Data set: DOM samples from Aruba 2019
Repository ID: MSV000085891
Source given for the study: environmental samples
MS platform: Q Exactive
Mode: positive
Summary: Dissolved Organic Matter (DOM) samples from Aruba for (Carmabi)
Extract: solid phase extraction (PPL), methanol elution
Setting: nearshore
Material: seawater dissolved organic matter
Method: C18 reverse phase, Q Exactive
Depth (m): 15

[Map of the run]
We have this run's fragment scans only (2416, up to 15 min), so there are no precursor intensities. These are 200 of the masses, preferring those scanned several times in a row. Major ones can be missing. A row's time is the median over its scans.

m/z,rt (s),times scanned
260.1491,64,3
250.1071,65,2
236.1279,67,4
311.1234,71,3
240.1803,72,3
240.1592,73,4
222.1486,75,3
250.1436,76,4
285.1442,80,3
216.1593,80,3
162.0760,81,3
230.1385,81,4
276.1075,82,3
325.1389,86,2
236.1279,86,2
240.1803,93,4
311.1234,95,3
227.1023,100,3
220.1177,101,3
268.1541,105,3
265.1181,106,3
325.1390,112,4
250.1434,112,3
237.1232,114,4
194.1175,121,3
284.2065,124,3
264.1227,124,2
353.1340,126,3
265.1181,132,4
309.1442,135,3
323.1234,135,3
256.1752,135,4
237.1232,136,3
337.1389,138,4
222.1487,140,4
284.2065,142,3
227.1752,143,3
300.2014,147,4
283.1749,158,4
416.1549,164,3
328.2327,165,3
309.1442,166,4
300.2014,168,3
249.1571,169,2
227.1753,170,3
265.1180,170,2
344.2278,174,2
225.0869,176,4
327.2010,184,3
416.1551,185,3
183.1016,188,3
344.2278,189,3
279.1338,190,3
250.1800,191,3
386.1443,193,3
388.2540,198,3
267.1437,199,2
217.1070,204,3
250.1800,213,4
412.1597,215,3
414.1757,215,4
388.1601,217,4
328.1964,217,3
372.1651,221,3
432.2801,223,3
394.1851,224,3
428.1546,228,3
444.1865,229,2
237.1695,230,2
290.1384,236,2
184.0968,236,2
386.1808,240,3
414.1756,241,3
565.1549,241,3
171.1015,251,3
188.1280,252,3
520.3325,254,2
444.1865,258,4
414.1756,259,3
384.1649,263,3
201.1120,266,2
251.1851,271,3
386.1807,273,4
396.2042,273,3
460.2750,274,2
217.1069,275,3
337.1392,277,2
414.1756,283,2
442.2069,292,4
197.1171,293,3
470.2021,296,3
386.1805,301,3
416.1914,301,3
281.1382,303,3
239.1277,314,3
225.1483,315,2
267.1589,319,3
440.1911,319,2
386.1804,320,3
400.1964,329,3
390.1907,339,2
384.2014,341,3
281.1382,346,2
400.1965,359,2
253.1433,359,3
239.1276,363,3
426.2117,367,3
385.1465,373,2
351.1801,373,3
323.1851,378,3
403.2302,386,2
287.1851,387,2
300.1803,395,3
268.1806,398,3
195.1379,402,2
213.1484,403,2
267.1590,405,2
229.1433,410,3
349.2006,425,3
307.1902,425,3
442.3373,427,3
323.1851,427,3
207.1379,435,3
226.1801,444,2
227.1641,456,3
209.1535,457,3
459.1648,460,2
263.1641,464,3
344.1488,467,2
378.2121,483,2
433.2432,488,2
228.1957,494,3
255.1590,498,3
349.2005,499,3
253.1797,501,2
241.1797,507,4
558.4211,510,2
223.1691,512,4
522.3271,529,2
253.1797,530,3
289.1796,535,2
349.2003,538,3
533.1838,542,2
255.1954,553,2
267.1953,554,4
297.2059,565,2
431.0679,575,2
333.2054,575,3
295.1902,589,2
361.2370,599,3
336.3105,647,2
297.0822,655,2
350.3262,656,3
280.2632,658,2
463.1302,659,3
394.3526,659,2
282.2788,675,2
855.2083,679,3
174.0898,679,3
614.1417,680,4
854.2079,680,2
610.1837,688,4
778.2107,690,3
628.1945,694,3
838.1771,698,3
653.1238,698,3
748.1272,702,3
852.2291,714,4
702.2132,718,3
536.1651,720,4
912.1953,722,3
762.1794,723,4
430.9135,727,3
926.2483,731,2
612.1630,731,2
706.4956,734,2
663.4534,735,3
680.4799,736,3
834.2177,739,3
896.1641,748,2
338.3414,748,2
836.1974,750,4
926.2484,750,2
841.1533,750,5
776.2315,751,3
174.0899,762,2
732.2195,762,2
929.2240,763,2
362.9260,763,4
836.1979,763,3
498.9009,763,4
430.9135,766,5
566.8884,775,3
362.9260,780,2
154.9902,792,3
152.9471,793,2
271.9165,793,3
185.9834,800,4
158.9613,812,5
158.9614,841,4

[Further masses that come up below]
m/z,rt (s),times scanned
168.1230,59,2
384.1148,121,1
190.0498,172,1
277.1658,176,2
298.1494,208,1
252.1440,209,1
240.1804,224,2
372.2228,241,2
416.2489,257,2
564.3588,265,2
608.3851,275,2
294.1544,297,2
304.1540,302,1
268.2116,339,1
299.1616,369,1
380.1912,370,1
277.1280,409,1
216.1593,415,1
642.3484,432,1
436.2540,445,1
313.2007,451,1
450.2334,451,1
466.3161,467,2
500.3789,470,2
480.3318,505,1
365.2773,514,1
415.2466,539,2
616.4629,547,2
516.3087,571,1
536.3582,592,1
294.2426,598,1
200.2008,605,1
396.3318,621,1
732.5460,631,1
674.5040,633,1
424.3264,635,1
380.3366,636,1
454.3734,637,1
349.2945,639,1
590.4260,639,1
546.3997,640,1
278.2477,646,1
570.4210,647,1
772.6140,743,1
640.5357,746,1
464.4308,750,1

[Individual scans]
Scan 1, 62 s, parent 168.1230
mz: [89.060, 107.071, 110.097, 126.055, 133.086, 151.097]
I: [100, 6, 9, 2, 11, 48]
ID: Likely Triethylene glycol, OCCOCCOCCO (C6H14O4, [M+NH4]+). Estimated probability 0.81. Class: Organooxygen compounds.
Chance of each structure for C6H14O4 [M+NH4]+: Triethylene glycol, OCCOCCOCCO, p=0.81; something else, p=0.19

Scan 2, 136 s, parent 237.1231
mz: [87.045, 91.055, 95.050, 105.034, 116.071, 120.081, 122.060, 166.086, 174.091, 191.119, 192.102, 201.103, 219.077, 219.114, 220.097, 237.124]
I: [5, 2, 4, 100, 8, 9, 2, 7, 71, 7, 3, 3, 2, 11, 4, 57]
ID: Fragment formulas: 219.114 C12H15N2O2+, 174.091 C11H12NO+, 105.034 C7H5O+. [M+H]+ of C12H16N2O3; best candidate, uncertain: n5-benzoylornithine, NC(CCCNC(=O)c1ccccc1)C(=O)O. Estimated probability 0.64.
Chance of each structure for C12H16N2O3 [M+H]+: n5-benzoylornithine, NC(CCCNC(=O)c1ccccc1)C(=O)O, p=0.64; 5-amino-2-benzamidopentanoic acid, NCCCC(NC(=O)c1ccccc1)C(=O)O, p=0.07; something else, p=0.29

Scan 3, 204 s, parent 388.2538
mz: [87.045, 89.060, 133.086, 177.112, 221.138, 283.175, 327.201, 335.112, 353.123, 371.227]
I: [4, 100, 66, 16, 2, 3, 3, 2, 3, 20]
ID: Peaks explained: 371.227 C16H35O9+, 177.112 C8H17O4+, 133.086 C6H13O3+, 89.060 C4H9O2+, 87.045 C4H7O2+. C16H34O9, seen as [M+NH4]+; assigned to Octaethylene glycol, OCCOCCOCCOCCOCCOCCOCCOCCO. Estimated probability 0.90. Class: Organooxygen compounds.
Chance of each structure for C16H34O9 [M+NH4]+: Octaethylene glycol, OCCOCCOCCOCCOCCOCCOCCOCCO, p=0.90; something else, p=0.10

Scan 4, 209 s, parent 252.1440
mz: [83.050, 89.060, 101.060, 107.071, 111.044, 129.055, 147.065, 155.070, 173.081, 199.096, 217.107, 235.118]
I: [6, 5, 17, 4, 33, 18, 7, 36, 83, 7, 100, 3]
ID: [M+NH4]+ of C10H18O6; best candidate, uncertain: 6-[2-(2-hydroxyethoxy)ethoxy]-6-oxohexanoic acid, O=C(O)CCCCC(=O)OCCOCCO. Estimated probability 0.64.
Chance of each structure for C10H18O6 [M+NH4]+: 6-[2-(2-hydroxyethoxy)ethoxy]-6-oxohexanoic acid, O=C(O)CCCCC(=O)OCCOCCO, p=0.64; bis(2-hydroxyethyl) hexanedioate, O=C(CCCCC(=O)OCCO)OCCO, p=0.15; something else, p=0.21

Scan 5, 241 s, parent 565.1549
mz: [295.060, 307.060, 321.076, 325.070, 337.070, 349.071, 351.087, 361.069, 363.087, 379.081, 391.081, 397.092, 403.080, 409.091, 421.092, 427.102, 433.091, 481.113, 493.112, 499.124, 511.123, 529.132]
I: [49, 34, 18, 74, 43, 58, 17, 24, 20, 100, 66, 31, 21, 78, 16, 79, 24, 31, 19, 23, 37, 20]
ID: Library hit: Isoschaftoside; C26H28O14; [M+H]+; O=c1cc(-c2ccc(O)cc2)oc2c(C3OC(CO)C(O)C(O)C3O)c(O)c(C3OCC(O)C(O)C3O)c(O)c12. Could also be Schaftoside (O=c1cc(-c2ccc(O)cc2)oc2c(C3OCC(O)C(O)C3O)c(O)c(C3OC(CO)C(O)C(O)C3O)c(O)c12).

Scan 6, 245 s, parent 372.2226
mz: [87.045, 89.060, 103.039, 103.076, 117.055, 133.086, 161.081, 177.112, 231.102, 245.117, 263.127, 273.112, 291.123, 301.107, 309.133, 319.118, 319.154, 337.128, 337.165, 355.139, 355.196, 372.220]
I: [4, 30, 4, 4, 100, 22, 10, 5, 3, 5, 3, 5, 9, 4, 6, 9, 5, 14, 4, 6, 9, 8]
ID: Tentatively COC(=O)COCCOCCOCCOCCOCCOCCO or a related isomer (C15H30O9, [M+NH4]+). Estimated probability 0.52.
Chance of each structure for C15H30O9 [M+NH4]+: COC(=O)COCCOCCOCCOCCOCCOCCO, p=0.17; O=C(O)CCOCCOCCOCCOCCOCCOCCO, p=0.04; something else, p=0.79

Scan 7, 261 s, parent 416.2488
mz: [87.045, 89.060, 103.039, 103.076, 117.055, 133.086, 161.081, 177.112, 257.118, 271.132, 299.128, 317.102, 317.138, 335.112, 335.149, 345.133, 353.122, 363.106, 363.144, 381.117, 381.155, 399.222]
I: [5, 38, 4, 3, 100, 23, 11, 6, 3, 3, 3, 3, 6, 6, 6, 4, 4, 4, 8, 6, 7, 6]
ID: Tentatively COC(=O)COCCOCCOCCOCCOCCOCCOCCO or a related isomer (C17H34O10, [M+NH4]+). Estimated probability 0.52. Class: Carboxylic acids and derivatives.
Chance of each structure for C17H34O10 [M+NH4]+: COC(=O)COCCOCCOCCOCCOCCOCCOCCO, p=0.38; something else, p=0.62

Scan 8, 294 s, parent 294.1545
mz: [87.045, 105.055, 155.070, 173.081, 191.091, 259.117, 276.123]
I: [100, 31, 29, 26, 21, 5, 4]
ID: Assigned ions: 155.070 C8H11O3+, 105.055 C4H9O3+, 87.045 C4H7O2+. [M+NH4]+ of C12H20O7; best candidate, uncertain: 3R-[3R-(3R-Hydroxybutyryloxy)-butyryloxy)buteric acid, CC(O)CC(=O)OC(C)CC(=O)OC(C)CC(=O)O. Estimated probability 0.70.
Chance of each structure for C12H20O7 [M+NH4]+: 3R-[3R-(3R-Hydroxybutyryloxy)-butyryloxy)buteric acid, CC(O)CC(=O)OC(C)CC(=O)OC(C)CC(=O)O, p=0.70; something else, p=0.30

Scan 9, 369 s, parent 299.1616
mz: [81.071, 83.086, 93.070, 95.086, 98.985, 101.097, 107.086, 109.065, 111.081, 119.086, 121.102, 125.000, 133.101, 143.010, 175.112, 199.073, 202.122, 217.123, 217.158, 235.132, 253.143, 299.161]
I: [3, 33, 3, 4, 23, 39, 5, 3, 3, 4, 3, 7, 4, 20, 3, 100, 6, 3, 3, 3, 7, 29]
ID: Assigned product ions: 199.073 C6H16O5P+, 101.097 C6H13O+. [M+H]+ of C12H27O6P; best candidate, uncertain: Bis(2-butoxyethyl) hydrogen phosphate, CCCCOCCOP(=O)(O)OCCOCCCC. Estimated probability 0.60.
Chance of each structure for C12H27O6P [M+H]+: Bis(2-butoxyethyl) hydrogen phosphate, CCCCOCCOP(=O)(O)OCCOCCCC, p=0.60; something else, p=0.40

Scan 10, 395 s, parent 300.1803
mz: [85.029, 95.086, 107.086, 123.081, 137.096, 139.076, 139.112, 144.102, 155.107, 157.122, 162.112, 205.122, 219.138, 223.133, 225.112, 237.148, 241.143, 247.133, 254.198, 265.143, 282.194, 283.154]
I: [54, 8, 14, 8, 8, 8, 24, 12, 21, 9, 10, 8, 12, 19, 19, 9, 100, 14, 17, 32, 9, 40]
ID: Assigned product ions: 283.154 C15H23O5+, 241.143 C13H21O4+, 85.029 C4H5O2+. acylcarnitine; CAR 8:2;O; C15H25NO5; [M+H]+.

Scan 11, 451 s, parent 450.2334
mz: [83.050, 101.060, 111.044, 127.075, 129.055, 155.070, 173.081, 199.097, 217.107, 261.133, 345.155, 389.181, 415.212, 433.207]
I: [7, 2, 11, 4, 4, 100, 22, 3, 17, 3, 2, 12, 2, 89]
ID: Fragment formulas: 433.207 C20H33O10+, 173.081 C8H13O4+, 155.070 C8H11O3+. Likely 1,4,7,14,17,20-hexaoxacyclohexacosane-8,13,21,26-tetrone, O=C1CCCCC(=O)OCCOCCOC(=O)CCCCC(=O)OCCOCCO1 (C20H32O10, [M+NH4]+). Estimated probability 0.72.
Chance of each structure for C20H32O10 [M+NH4]+: 1,4,7,14,17,20-hexaoxacyclohexacosane-8,13,21,26-tetrone, O=C1CCCCC(=O)OCCOCCOC(=O)CCCCC(=O)OCCOCCO1, p=0.72; something else, p=0.28

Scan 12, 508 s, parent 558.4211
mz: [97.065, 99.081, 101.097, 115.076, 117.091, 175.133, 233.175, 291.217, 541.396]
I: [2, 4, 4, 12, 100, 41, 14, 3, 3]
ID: [M+NH4]+ of C27H56O10; best candidate, uncertain: PPG (9), CC(O)COC(C)COC(C)COC(C)COC(C)COC(C)COC(C)COC(C)COC(C)CO. Estimated probability 0.67. Class: Organooxygen compounds.
Chance of each structure for C27H56O10 [M+NH4]+: PPG (9), CC(O)COC(C)COC(C)COC(C)COC(C)COC(C)COC(C)COC(C)COC(C)CO, p=0.67; something else, p=0.33

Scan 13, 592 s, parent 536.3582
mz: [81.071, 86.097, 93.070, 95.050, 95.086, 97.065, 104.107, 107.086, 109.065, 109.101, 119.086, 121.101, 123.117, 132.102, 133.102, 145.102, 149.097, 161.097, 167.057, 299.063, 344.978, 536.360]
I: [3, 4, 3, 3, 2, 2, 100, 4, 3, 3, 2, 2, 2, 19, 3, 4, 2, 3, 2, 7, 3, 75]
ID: [M+H]+ of C30H49NO7; probably LDGCC 20:5, CCC=CCC=CCC=CCC=CCC=CCCCC(=O)OCC(O)COC(OCC[N+](C)(C)C)C(=O)[O-] or a near isomer. Estimated probability 0.77.
Chance of each structure for C30H49NO7 [M+H]+: LDGCC 20:5, CCC=CCC=CCC=CCC=CCC=CCCCC(=O)OCC(O)COC(OCC[N+](C)(C)C)C(=O)[O-], p=0.23; something else, p=0.77

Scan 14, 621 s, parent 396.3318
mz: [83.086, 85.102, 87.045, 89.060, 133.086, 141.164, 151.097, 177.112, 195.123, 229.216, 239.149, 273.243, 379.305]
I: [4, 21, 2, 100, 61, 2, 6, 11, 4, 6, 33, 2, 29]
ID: Fragment formulas: 239.149 C10H23O6+, 133.086 C6H13O3+, 89.060 C4H9O2+. Tentatively 2-[2-[2-[2-(2-decoxyethoxy)ethoxy]ethoxy]ethoxy]ethanol, CCCCCCCCCCOCCOCCOCCOCCOCCO or a related isomer (C20H42O6, [M+NH4]+). Estimated probability 0.51.

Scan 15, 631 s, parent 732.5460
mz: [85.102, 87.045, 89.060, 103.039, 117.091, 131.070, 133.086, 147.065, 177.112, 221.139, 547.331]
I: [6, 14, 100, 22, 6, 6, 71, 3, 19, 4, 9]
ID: Fragments: 177.112 C8H17O4+, 133.086 C6H13O3+, 103.039 C4H7O3+, 89.060 C4H9O2+. Tentatively CCCCCCCCCCCCOCCOCCOCCOCCOCCOCCOCCOCCOCCOCCOCCOCCO or a related isomer (C36H74O13, [M+NH4]+). Estimated probability 0.52.

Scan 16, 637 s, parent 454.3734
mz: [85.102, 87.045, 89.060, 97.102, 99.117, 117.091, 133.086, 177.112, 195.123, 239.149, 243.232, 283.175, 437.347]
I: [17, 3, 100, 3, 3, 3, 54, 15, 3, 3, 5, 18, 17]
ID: Assigned product ions: 283.175 C12H27O7+, 133.086 C6H13O3+, 89.060 C4H9O2+, 85.102 C6H13+. Tentatively CCCCCCCCCCCOCCOCCOCCOCCOCCOCCO or a related isomer (C23H48O7, [M+NH4]+). Estimated probability 0.66. Class: Organooxygen compounds.

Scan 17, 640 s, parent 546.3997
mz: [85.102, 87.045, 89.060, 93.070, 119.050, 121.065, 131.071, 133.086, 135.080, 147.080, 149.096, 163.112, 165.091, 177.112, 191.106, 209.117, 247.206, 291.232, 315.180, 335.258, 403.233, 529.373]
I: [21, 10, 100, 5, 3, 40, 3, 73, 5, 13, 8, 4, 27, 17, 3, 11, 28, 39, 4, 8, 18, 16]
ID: Tentatively CCCCCCCCCc1ccc(OCCOCCOCCOCCOCCOCCOCCO)cc1 or a related isomer (C29H52O8, [M+NH4]+). Estimated probability 0.52.
Chance of each structure for C29H52O8 [M+NH4]+: CCCCCCCCCc1ccc(OCCOCCOCCOCCOCCOCCOCCO)cc1, p=0.22; CCCCCCC(C)(C)c1ccc(OCCOCCOCCOCCOCCOCCOCCO)cc1, p=0.18; something else, p=0.60

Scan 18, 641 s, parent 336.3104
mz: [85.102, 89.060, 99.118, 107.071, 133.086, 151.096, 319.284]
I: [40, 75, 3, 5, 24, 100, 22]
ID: Assigned ions: 319.284 C18H39O4+, 151.096 C6H15O4+, 107.071 C4H11O3+, 85.102 C6H13+. [M+NH4]+ of C18H38O4; probably Triethylene Glycol Monododecyl Ether, CCCCCCCCCCCCOCCOCCOCCO or a near isomer. Estimated probability 0.72.

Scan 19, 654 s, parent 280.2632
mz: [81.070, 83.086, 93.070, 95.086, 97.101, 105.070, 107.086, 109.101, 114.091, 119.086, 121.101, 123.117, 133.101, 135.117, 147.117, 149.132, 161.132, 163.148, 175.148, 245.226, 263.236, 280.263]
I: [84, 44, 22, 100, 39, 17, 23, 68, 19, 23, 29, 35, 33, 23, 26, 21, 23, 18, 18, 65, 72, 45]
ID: Probably FA 18:2 amide, C18H33NO, as [M+H]+. Estimated probability 0.79.

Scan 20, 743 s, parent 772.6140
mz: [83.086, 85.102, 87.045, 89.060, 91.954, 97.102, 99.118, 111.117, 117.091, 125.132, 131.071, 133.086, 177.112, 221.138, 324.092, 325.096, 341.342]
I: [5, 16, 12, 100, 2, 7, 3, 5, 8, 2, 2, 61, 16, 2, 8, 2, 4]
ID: [M+NH4]+ of C40H82O12; probably CCCCCCCCCCCCCCCCCCOCCOCCOCCOCCOCCOCCOCCOCCOCCOCCOCCO or a near isomer. Estimated probability 0.71. Class: Organooxygen compounds.

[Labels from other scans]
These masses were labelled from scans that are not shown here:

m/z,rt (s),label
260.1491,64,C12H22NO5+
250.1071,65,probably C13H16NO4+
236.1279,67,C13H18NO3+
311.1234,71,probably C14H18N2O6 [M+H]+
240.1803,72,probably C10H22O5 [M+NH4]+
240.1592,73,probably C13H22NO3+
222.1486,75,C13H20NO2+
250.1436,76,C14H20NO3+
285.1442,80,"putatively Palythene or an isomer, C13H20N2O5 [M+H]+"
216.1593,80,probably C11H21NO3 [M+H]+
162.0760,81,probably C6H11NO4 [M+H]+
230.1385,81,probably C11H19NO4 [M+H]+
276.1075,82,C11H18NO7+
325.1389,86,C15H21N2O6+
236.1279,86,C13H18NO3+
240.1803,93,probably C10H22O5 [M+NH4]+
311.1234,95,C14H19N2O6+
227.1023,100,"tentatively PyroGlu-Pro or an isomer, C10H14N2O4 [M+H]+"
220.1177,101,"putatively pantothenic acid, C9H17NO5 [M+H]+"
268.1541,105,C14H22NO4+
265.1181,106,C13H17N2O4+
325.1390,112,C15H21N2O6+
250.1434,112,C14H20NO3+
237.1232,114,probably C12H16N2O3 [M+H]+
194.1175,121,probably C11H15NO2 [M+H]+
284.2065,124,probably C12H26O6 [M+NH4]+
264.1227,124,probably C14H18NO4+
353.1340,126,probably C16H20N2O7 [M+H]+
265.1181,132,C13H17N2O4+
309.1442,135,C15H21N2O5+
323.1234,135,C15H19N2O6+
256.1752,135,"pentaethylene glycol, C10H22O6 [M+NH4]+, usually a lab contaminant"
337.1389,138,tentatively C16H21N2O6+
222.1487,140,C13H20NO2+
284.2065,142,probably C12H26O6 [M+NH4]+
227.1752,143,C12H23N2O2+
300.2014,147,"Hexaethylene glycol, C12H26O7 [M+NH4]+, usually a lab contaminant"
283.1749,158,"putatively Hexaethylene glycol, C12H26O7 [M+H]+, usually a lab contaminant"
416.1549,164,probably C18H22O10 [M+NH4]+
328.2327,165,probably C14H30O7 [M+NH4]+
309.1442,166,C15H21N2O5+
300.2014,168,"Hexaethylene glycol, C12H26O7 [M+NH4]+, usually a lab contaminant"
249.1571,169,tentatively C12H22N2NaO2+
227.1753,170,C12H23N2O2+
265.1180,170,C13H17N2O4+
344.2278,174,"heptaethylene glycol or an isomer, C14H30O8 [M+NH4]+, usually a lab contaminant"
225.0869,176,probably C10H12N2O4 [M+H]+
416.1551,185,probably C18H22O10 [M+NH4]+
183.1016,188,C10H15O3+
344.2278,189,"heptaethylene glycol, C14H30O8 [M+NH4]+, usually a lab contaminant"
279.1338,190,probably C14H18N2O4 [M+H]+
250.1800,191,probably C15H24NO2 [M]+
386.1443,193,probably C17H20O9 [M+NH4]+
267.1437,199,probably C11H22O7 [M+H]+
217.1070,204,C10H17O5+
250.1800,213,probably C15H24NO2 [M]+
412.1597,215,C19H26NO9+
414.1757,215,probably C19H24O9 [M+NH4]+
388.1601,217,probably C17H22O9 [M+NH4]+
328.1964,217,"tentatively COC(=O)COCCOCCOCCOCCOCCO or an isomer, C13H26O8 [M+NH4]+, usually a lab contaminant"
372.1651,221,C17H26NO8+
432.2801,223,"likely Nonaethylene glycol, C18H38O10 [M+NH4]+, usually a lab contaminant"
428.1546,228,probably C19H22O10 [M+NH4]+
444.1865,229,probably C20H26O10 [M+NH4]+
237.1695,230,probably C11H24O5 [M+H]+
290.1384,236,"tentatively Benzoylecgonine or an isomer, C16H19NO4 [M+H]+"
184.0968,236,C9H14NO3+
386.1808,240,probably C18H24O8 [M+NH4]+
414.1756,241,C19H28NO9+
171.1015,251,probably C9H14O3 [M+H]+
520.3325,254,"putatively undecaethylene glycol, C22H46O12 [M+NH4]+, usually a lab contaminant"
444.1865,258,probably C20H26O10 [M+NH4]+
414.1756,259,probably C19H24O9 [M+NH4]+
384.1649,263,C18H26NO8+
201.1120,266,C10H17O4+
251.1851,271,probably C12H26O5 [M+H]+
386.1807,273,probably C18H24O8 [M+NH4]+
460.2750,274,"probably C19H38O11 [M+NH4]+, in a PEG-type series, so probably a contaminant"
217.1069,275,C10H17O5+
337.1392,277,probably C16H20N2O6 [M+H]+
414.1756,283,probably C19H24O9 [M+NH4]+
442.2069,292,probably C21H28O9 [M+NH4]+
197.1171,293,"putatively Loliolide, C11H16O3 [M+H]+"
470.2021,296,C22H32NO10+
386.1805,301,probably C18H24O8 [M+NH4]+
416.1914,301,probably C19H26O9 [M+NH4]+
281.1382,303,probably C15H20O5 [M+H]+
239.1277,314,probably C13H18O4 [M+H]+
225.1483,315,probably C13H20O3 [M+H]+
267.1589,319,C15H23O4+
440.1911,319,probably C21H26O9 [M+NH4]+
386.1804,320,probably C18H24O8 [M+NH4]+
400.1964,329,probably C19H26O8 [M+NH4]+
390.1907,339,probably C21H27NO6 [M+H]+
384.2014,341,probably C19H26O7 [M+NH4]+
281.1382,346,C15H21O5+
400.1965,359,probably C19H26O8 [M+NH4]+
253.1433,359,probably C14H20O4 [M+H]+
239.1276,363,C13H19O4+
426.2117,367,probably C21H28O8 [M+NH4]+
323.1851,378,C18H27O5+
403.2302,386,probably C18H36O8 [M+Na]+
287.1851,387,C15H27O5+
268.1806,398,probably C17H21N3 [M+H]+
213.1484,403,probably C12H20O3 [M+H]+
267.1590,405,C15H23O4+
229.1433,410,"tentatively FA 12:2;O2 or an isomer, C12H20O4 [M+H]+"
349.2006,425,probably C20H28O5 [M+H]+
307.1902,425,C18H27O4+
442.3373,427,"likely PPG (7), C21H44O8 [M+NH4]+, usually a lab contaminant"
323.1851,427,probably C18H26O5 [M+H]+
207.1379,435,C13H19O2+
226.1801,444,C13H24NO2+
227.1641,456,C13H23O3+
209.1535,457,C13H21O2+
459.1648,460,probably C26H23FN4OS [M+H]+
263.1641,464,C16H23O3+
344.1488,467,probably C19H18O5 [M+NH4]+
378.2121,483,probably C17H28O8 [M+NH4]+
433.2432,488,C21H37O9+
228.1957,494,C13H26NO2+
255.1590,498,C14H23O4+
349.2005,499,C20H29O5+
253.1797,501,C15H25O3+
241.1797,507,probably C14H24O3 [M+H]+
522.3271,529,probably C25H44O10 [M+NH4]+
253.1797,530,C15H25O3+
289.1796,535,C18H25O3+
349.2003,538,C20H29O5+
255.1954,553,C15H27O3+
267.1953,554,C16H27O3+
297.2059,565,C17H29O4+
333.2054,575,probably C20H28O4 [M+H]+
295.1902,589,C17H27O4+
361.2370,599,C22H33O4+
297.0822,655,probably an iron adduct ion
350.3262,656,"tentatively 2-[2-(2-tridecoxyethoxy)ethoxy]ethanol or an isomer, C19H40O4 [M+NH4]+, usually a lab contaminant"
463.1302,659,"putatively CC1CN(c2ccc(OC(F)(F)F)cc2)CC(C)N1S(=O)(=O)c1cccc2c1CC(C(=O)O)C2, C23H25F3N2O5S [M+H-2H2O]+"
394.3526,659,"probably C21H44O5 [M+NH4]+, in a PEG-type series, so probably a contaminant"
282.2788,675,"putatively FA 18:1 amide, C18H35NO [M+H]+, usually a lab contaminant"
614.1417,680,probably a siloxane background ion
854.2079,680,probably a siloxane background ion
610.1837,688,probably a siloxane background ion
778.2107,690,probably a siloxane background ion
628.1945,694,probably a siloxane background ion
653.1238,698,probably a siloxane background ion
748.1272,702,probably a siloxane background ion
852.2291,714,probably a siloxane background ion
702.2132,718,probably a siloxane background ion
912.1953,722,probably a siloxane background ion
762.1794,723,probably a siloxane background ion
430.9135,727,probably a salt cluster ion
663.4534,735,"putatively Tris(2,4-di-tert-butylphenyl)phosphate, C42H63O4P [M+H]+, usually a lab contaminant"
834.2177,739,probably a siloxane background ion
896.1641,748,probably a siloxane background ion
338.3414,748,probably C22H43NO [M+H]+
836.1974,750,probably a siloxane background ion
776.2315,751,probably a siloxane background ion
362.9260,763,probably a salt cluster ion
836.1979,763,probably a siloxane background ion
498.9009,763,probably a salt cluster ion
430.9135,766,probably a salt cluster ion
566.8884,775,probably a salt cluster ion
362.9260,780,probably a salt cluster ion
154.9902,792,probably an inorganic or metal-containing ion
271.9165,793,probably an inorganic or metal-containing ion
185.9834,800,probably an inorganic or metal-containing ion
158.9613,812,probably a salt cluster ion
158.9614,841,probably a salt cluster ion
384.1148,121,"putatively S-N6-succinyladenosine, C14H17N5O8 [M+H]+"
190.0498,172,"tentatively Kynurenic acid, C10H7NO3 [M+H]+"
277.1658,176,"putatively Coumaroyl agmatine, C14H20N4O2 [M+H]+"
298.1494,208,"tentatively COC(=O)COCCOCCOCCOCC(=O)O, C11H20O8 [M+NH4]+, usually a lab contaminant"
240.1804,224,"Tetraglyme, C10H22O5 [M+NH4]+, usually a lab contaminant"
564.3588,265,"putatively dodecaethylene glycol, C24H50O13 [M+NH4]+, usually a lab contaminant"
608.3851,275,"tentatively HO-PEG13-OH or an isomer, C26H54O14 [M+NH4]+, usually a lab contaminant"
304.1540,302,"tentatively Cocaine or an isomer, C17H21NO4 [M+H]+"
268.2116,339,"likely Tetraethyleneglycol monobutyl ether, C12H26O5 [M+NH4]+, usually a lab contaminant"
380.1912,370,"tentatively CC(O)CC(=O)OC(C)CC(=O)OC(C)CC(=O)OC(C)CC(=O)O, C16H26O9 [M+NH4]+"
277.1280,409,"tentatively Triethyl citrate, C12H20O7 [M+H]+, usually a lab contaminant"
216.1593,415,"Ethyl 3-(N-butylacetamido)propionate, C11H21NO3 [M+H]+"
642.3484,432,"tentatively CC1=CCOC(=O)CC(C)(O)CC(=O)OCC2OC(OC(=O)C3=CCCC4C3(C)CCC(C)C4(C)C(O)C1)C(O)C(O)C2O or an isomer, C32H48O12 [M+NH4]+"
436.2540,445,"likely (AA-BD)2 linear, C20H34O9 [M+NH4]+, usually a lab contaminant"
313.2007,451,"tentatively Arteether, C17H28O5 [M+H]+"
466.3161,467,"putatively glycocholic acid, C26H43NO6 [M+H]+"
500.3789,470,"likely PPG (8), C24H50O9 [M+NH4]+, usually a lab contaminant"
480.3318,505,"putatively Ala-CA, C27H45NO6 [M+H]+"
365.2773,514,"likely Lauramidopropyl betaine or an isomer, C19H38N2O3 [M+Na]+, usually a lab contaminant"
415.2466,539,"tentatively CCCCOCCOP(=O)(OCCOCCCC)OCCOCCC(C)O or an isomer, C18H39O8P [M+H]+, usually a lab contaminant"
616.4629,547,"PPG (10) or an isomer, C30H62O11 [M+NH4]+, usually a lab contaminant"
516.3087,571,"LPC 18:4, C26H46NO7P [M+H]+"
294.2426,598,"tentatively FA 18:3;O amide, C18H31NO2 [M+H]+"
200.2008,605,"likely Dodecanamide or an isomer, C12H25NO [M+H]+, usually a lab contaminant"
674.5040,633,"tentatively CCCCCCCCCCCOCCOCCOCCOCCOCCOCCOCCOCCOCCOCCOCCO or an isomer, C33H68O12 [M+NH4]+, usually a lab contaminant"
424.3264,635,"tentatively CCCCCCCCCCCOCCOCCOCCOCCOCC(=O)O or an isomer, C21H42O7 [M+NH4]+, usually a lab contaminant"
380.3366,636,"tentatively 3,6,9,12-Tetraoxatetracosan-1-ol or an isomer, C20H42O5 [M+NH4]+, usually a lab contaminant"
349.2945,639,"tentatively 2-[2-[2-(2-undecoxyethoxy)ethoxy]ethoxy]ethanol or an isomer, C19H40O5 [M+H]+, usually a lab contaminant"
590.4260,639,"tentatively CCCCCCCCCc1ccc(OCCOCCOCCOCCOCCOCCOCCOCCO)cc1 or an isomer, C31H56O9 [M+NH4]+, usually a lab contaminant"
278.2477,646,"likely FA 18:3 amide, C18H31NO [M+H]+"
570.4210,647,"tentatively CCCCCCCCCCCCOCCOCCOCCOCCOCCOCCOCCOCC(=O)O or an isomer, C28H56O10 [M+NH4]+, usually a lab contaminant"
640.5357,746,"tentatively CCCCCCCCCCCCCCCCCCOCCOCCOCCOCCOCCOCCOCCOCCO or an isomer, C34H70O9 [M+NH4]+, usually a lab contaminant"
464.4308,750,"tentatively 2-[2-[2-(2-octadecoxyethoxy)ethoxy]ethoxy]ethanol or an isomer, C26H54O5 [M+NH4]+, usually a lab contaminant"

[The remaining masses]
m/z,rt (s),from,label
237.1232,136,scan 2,"tentatively n5-benzoylornithine, C12H16N2O3 [M+H]+"
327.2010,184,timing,"probably [M+H]+ of the molecule that gives 344.2278 (heptaethylene glycol), usually a lab contaminant"
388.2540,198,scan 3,"Octaethylene glycol, C16H34O9 [M+NH4]+, usually a lab contaminant"
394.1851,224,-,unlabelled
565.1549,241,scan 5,"putatively Isoschaftoside or an isomer, C26H28O14 [M+H]+"
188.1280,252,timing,probably [M+NH4]+ of the molecule that gives 171.1015 (C9H14O3)
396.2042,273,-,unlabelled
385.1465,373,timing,probably [M+Na]+ of the molecule that gives 380.1912 (C16H26O9)
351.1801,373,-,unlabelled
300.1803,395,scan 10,"CAR 8:2;O, C15H25NO5 [M+H]+"
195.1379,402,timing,probably [M+H-H2O]+ of the molecule that gives 213.1484 (C12H20O3)
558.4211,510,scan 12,"tentatively PPG (9), C27H56O10 [M+NH4]+, usually a lab contaminant"
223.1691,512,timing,probably [M+H-H2O]+ of the molecule that gives 241.1797 (C14H24O3)
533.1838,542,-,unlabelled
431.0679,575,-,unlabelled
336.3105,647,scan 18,"likely Triethylene Glycol Monododecyl Ether or an isomer, C18H38O4 [M+NH4]+, usually a lab contaminant"
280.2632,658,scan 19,"likely FA 18:2 amide, C18H33NO [M+H]+"
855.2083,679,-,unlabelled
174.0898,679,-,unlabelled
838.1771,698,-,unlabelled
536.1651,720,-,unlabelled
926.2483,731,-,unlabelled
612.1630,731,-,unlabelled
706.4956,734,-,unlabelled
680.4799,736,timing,"probably [M+NH4]+ of the molecule that gives 663.4534 (putatively Tris(2,4-di-tert-butylphenyl)phosphate), usually a lab contaminant"
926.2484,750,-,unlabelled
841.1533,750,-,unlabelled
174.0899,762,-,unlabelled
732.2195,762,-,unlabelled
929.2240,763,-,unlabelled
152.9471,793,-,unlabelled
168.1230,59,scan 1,"likely Triethylene glycol, C6H14O4 [M+NH4]+, usually a lab contaminant"
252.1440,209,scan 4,"tentatively 6-[2-(2-hydroxyethoxy)ethoxy]-6-oxohexanoic acid, C10H18O6 [M+NH4]+, usually a lab contaminant"
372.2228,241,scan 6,"tentatively COC(=O)COCCOCCOCCOCCOCCOCCO or an isomer, C15H30O9 [M+NH4]+, usually a lab contaminant"
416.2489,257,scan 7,"tentatively COC(=O)COCCOCCOCCOCCOCCOCCOCCO or an isomer, C17H34O10 [M+NH4]+, usually a lab contaminant"
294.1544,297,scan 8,"tentatively 3R-[3R-(3R-Hydroxybutyryloxy)-butyryloxy)buteric acid, C12H20O7 [M+NH4]+"
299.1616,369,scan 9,"tentatively Bis(2-butoxyethyl) hydrogen phosphate, C12H27O6P [M+H]+, usually a lab contaminant"
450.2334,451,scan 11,"likely 1,4,7,14,17,20-hexaoxacyclohexacosane-8,13,21,26-tetrone, C20H32O10 [M+NH4]+, usually a lab contaminant"
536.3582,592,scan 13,"likely LDGCC 20:5 or an isomer, C30H49NO7 [M+H]+"
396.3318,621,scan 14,"tentatively 2-[2-[2-[2-(2-decoxyethoxy)ethoxy]ethoxy]ethoxy]ethanol or an isomer, C20H42O6 [M+NH4]+, usually a lab contaminant"
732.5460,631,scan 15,"tentatively CCCCCCCCCCCCOCCOCCOCCOCCOCCOCCOCCOCCOCCOCCOCCOCCO or an isomer, C36H74O13 [M+NH4]+, usually a lab contaminant"
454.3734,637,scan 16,"tentatively CCCCCCCCCCCOCCOCCOCCOCCOCCOCCO or an isomer, C23H48O7 [M+NH4]+, usually a lab contaminant"
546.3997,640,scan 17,"tentatively CCCCCCCCCc1ccc(OCCOCCOCCOCCOCCOCCOCCO)cc1 or an isomer, C29H52O8 [M+NH4]+, usually a lab contaminant"
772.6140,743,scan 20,"likely CCCCCCCCCCCCCCCCCCOCCOCCOCCOCCOCCOCCOCCOCCOCCOCCOCCO or an isomer, C40H82O12 [M+NH4]+, usually a lab contaminant"

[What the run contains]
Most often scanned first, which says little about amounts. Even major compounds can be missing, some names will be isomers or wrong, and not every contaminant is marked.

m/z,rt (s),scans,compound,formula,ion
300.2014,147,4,"Hexaethylene glycol, usually a lab contaminant",C12H26O7,[M+NH4]+
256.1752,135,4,"pentaethylene glycol, usually a lab contaminant",C10H22O6,[M+NH4]+
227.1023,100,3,tentatively PyroGlu-Pro or an isomer,C10H14N2O4,[M+H]+
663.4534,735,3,"putatively Tris(2,4-di-tert-butylphenyl)phosphate, usually a lab contaminant",C42H63O4P,[M+H]+
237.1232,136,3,tentatively n5-benzoylornithine,C12H16N2O3,[M+H]+
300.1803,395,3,CAR 8:2;O,C15H25NO5,[M+H]+
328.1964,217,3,"tentatively COC(=O)COCCOCCOCCOCCOCCO or an isomer, usually a lab contaminant",C13H26O8,[M+NH4]+
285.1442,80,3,putatively Palythene or an isomer,C13H20N2O5,[M+H]+
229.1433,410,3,tentatively FA 12:2;O2 or an isomer,C12H20O4,[M+H]+
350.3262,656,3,"tentatively 2-[2-(2-tridecoxyethoxy)ethoxy]ethanol or an isomer, usually a lab contaminant",C19H40O4,[M+NH4]+
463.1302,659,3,putatively CC1CN(c2ccc(OC(F)(F)F)cc2)CC(C)N1S(=O)(=O)c1cccc2c1CC(C(=O)O)C2,C23H25F3N2O5S,[M+H-2H2O]+
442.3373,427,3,"likely PPG (7), usually a lab contaminant",C21H44O8,[M+NH4]+
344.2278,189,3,"heptaethylene glycol, usually a lab contaminant",C14H30O8,[M+NH4]+
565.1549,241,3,putatively Isoschaftoside or an isomer,C26H28O14,[M+H]+
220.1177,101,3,putatively pantothenic acid,C9H17NO5,[M+H]+
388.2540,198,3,"Octaethylene glycol, usually a lab contaminant",C16H34O9,[M+NH4]+
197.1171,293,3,putatively Loliolide,C11H16O3,[M+H]+
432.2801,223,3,"likely Nonaethylene glycol, usually a lab contaminant",C18H38O10,[M+NH4]+
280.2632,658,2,likely FA 18:2 amide,C18H33NO,[M+H]+
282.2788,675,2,"putatively FA 18:1 amide, usually a lab contaminant",C18H35NO,[M+H]+
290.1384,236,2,tentatively Benzoylecgonine or an isomer,C16H19NO4,[M+H]+
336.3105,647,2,"likely Triethylene Glycol Monododecyl Ether or an isomer, usually a lab contaminant",C18H38O4,[M+NH4]+
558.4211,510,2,"tentatively PPG (9), usually a lab contaminant",C27H56O10,[M+NH4]+
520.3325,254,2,"putatively undecaethylene glycol, usually a lab contaminant",C22H46O12,[M+NH4]+
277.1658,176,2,putatively Coumaroyl agmatine,C14H20N4O2,[M+H]+
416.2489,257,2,"tentatively COC(=O)COCCOCCOCCOCCOCCOCCOCCO or an isomer, usually a lab contaminant",C17H34O10,[M+NH4]+
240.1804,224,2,"Tetraglyme, usually a lab contaminant",C10H22O5,[M+NH4]+
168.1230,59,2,"likely Triethylene glycol, usually a lab contaminant",C6H14O4,[M+NH4]+
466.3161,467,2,putatively glycocholic acid,C26H43NO6,[M+H]+
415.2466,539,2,"tentatively CCCCOCCOP(=O)(OCCOCCCC)OCCOCCC(C)O or an isomer, usually a lab contaminant",C18H39O8P,[M+H]+
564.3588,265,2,"putatively dodecaethylene glycol, usually a lab contaminant",C24H50O13,[M+NH4]+
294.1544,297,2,tentatively 3R-[3R-(3R-Hydroxybutyryloxy)-butyryloxy)buteric acid,C12H20O7,[M+NH4]+
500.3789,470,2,"likely PPG (8), usually a lab contaminant",C24H50O9,[M+NH4]+
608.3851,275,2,"tentatively HO-PEG13-OH or an isomer, usually a lab contaminant",C26H54O14,[M+NH4]+
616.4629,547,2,"PPG (10) or an isomer, usually a lab contaminant",C30H62O11,[M+NH4]+
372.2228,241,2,"tentatively COC(=O)COCCOCCOCCOCCOCCOCCO or an isomer, usually a lab contaminant",C15H30O9,[M+NH4]+
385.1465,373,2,tentatively CC(O)CC(=O)OC(C)CC(=O)OC(C)CC(=O)OC(C)CC(=O)O,C16H26O9,probably [M+Na]+
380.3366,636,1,"tentatively 3,6,9,12-Tetraoxatetracosan-1-ol or an isomer, usually a lab contaminant",C20H42O5,[M+NH4]+
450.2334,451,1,"likely 1,4,7,14,17,20-hexaoxacyclohexacosane-8,13,21,26-tetrone, usually a lab contaminant",C20H32O10,[M+NH4]+
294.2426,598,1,tentatively FA 18:3;O amide,C18H31NO2,[M+H]+
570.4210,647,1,"tentatively CCCCCCCCCCCCOCCOCCOCCOCCOCCOCCOCCOCC(=O)O or an isomer, usually a lab contaminant",C28H56O10,[M+NH4]+
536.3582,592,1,likely LDGCC 20:5 or an isomer,C30H49NO7,[M+H]+
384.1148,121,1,putatively S-N6-succinyladenosine,C14H17N5O8,[M+H]+
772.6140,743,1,"likely CCCCCCCCCCCCCCCCCCOCCOCCOCCOCCOCCOCCOCCOCCOCCOCCOCCO or an isomer, usually a lab contaminant",C40H82O12,[M+NH4]+
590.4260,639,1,"tentatively CCCCCCCCCc1ccc(OCCOCCOCCOCCOCCOCCOCCOCCO)cc1 or an isomer, usually a lab contaminant",C31H56O9,[M+NH4]+
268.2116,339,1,"likely Tetraethyleneglycol monobutyl ether, usually a lab contaminant",C12H26O5,[M+NH4]+
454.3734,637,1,"tentatively CCCCCCCCCCCOCCOCCOCCOCCOCCOCCO or an isomer, usually a lab contaminant",C23H48O7,[M+NH4]+
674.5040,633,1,"tentatively CCCCCCCCCCCOCCOCCOCCOCCOCCOCCOCCOCCOCCOCCOCCO or an isomer, usually a lab contaminant",C33H68O12,[M+NH4]+
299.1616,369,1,"tentatively Bis(2-butoxyethyl) hydrogen phosphate, usually a lab contaminant",C12H27O6P,[M+H]+
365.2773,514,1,"likely Lauramidopropyl betaine or an isomer, usually a lab contaminant",C19H38N2O3,[M+Na]+
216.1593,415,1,Ethyl 3-(N-butylacetamido)propionate,C11H21NO3,[M+H]+
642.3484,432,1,tentatively CC1=CCOC(=O)CC(C)(O)CC(=O)OCC2OC(OC(=O)C3=CCCC4C3(C)CCC(C)C4(C)C(O)C1)C(O)C(O)C2O or an isomer,C32H48O12,[M+NH4]+
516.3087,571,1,LPC 18:4,C26H46NO7P,[M+H]+
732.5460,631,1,"tentatively CCCCCCCCCCCCOCCOCCOCCOCCOCCOCCOCCOCCOCCOCCOCCOCCO or an isomer, usually a lab contaminant",C36H74O13,[M+NH4]+
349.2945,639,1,"tentatively 2-[2-[2-(2-undecoxyethoxy)ethoxy]ethoxy]ethanol or an isomer, usually a lab contaminant",C19H40O5,[M+H]+
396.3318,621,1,"tentatively 2-[2-[2-[2-(2-decoxyethoxy)ethoxy]ethoxy]ethoxy]ethanol or an isomer, usually a lab contaminant",C20H42O6,[M+NH4]+
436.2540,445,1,"likely (AA-BD)2 linear, usually a lab contaminant",C20H34O9,[M+NH4]+
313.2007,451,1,tentatively Arteether,C17H28O5,[M+H]+
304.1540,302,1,tentatively Cocaine or an isomer,C17H21NO4,[M+H]+
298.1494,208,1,"tentatively COC(=O)COCCOCCOCCOCC(=O)O, usually a lab contaminant",C11H20O8,[M+NH4]+
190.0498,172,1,tentatively Kynurenic acid,C10H7NO3,[M+H]+
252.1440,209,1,"tentatively 6-[2-(2-hydroxyethoxy)ethoxy]-6-oxohexanoic acid, usually a lab contaminant",C10H18O6,[M+NH4]+
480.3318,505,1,putatively Ala-CA,C27H45NO6,[M+H]+
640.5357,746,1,"tentatively CCCCCCCCCCCCCCCCCCOCCOCCOCCOCCOCCOCCOCCOCCO or an isomer, usually a lab contaminant",C34H70O9,[M+NH4]+
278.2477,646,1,likely FA 18:3 amide,C18H31NO,[M+H]+
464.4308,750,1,"tentatively 2-[2-[2-(2-octadecoxyethoxy)ethoxy]ethoxy]ethanol or an isomer, usually a lab contaminant",C26H54O5,[M+NH4]+
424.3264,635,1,"tentatively CCCCCCCCCCCOCCOCCOCCOCCOCC(=O)O or an isomer, usually a lab contaminant",C21H42O7,[M+NH4]+
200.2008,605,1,"likely Dodecanamide or an isomer, usually a lab contaminant",C12H25NO,[M+H]+
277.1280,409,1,"tentatively Triethyl citrate, usually a lab contaminant",C12H20O7,[M+H]+
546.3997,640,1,"tentatively CCCCCCCCCc1ccc(OCCOCCOCCOCCOCCOCCOCCO)cc1 or an isomer, usually a lab contaminant",C29H52O8,[M+NH4]+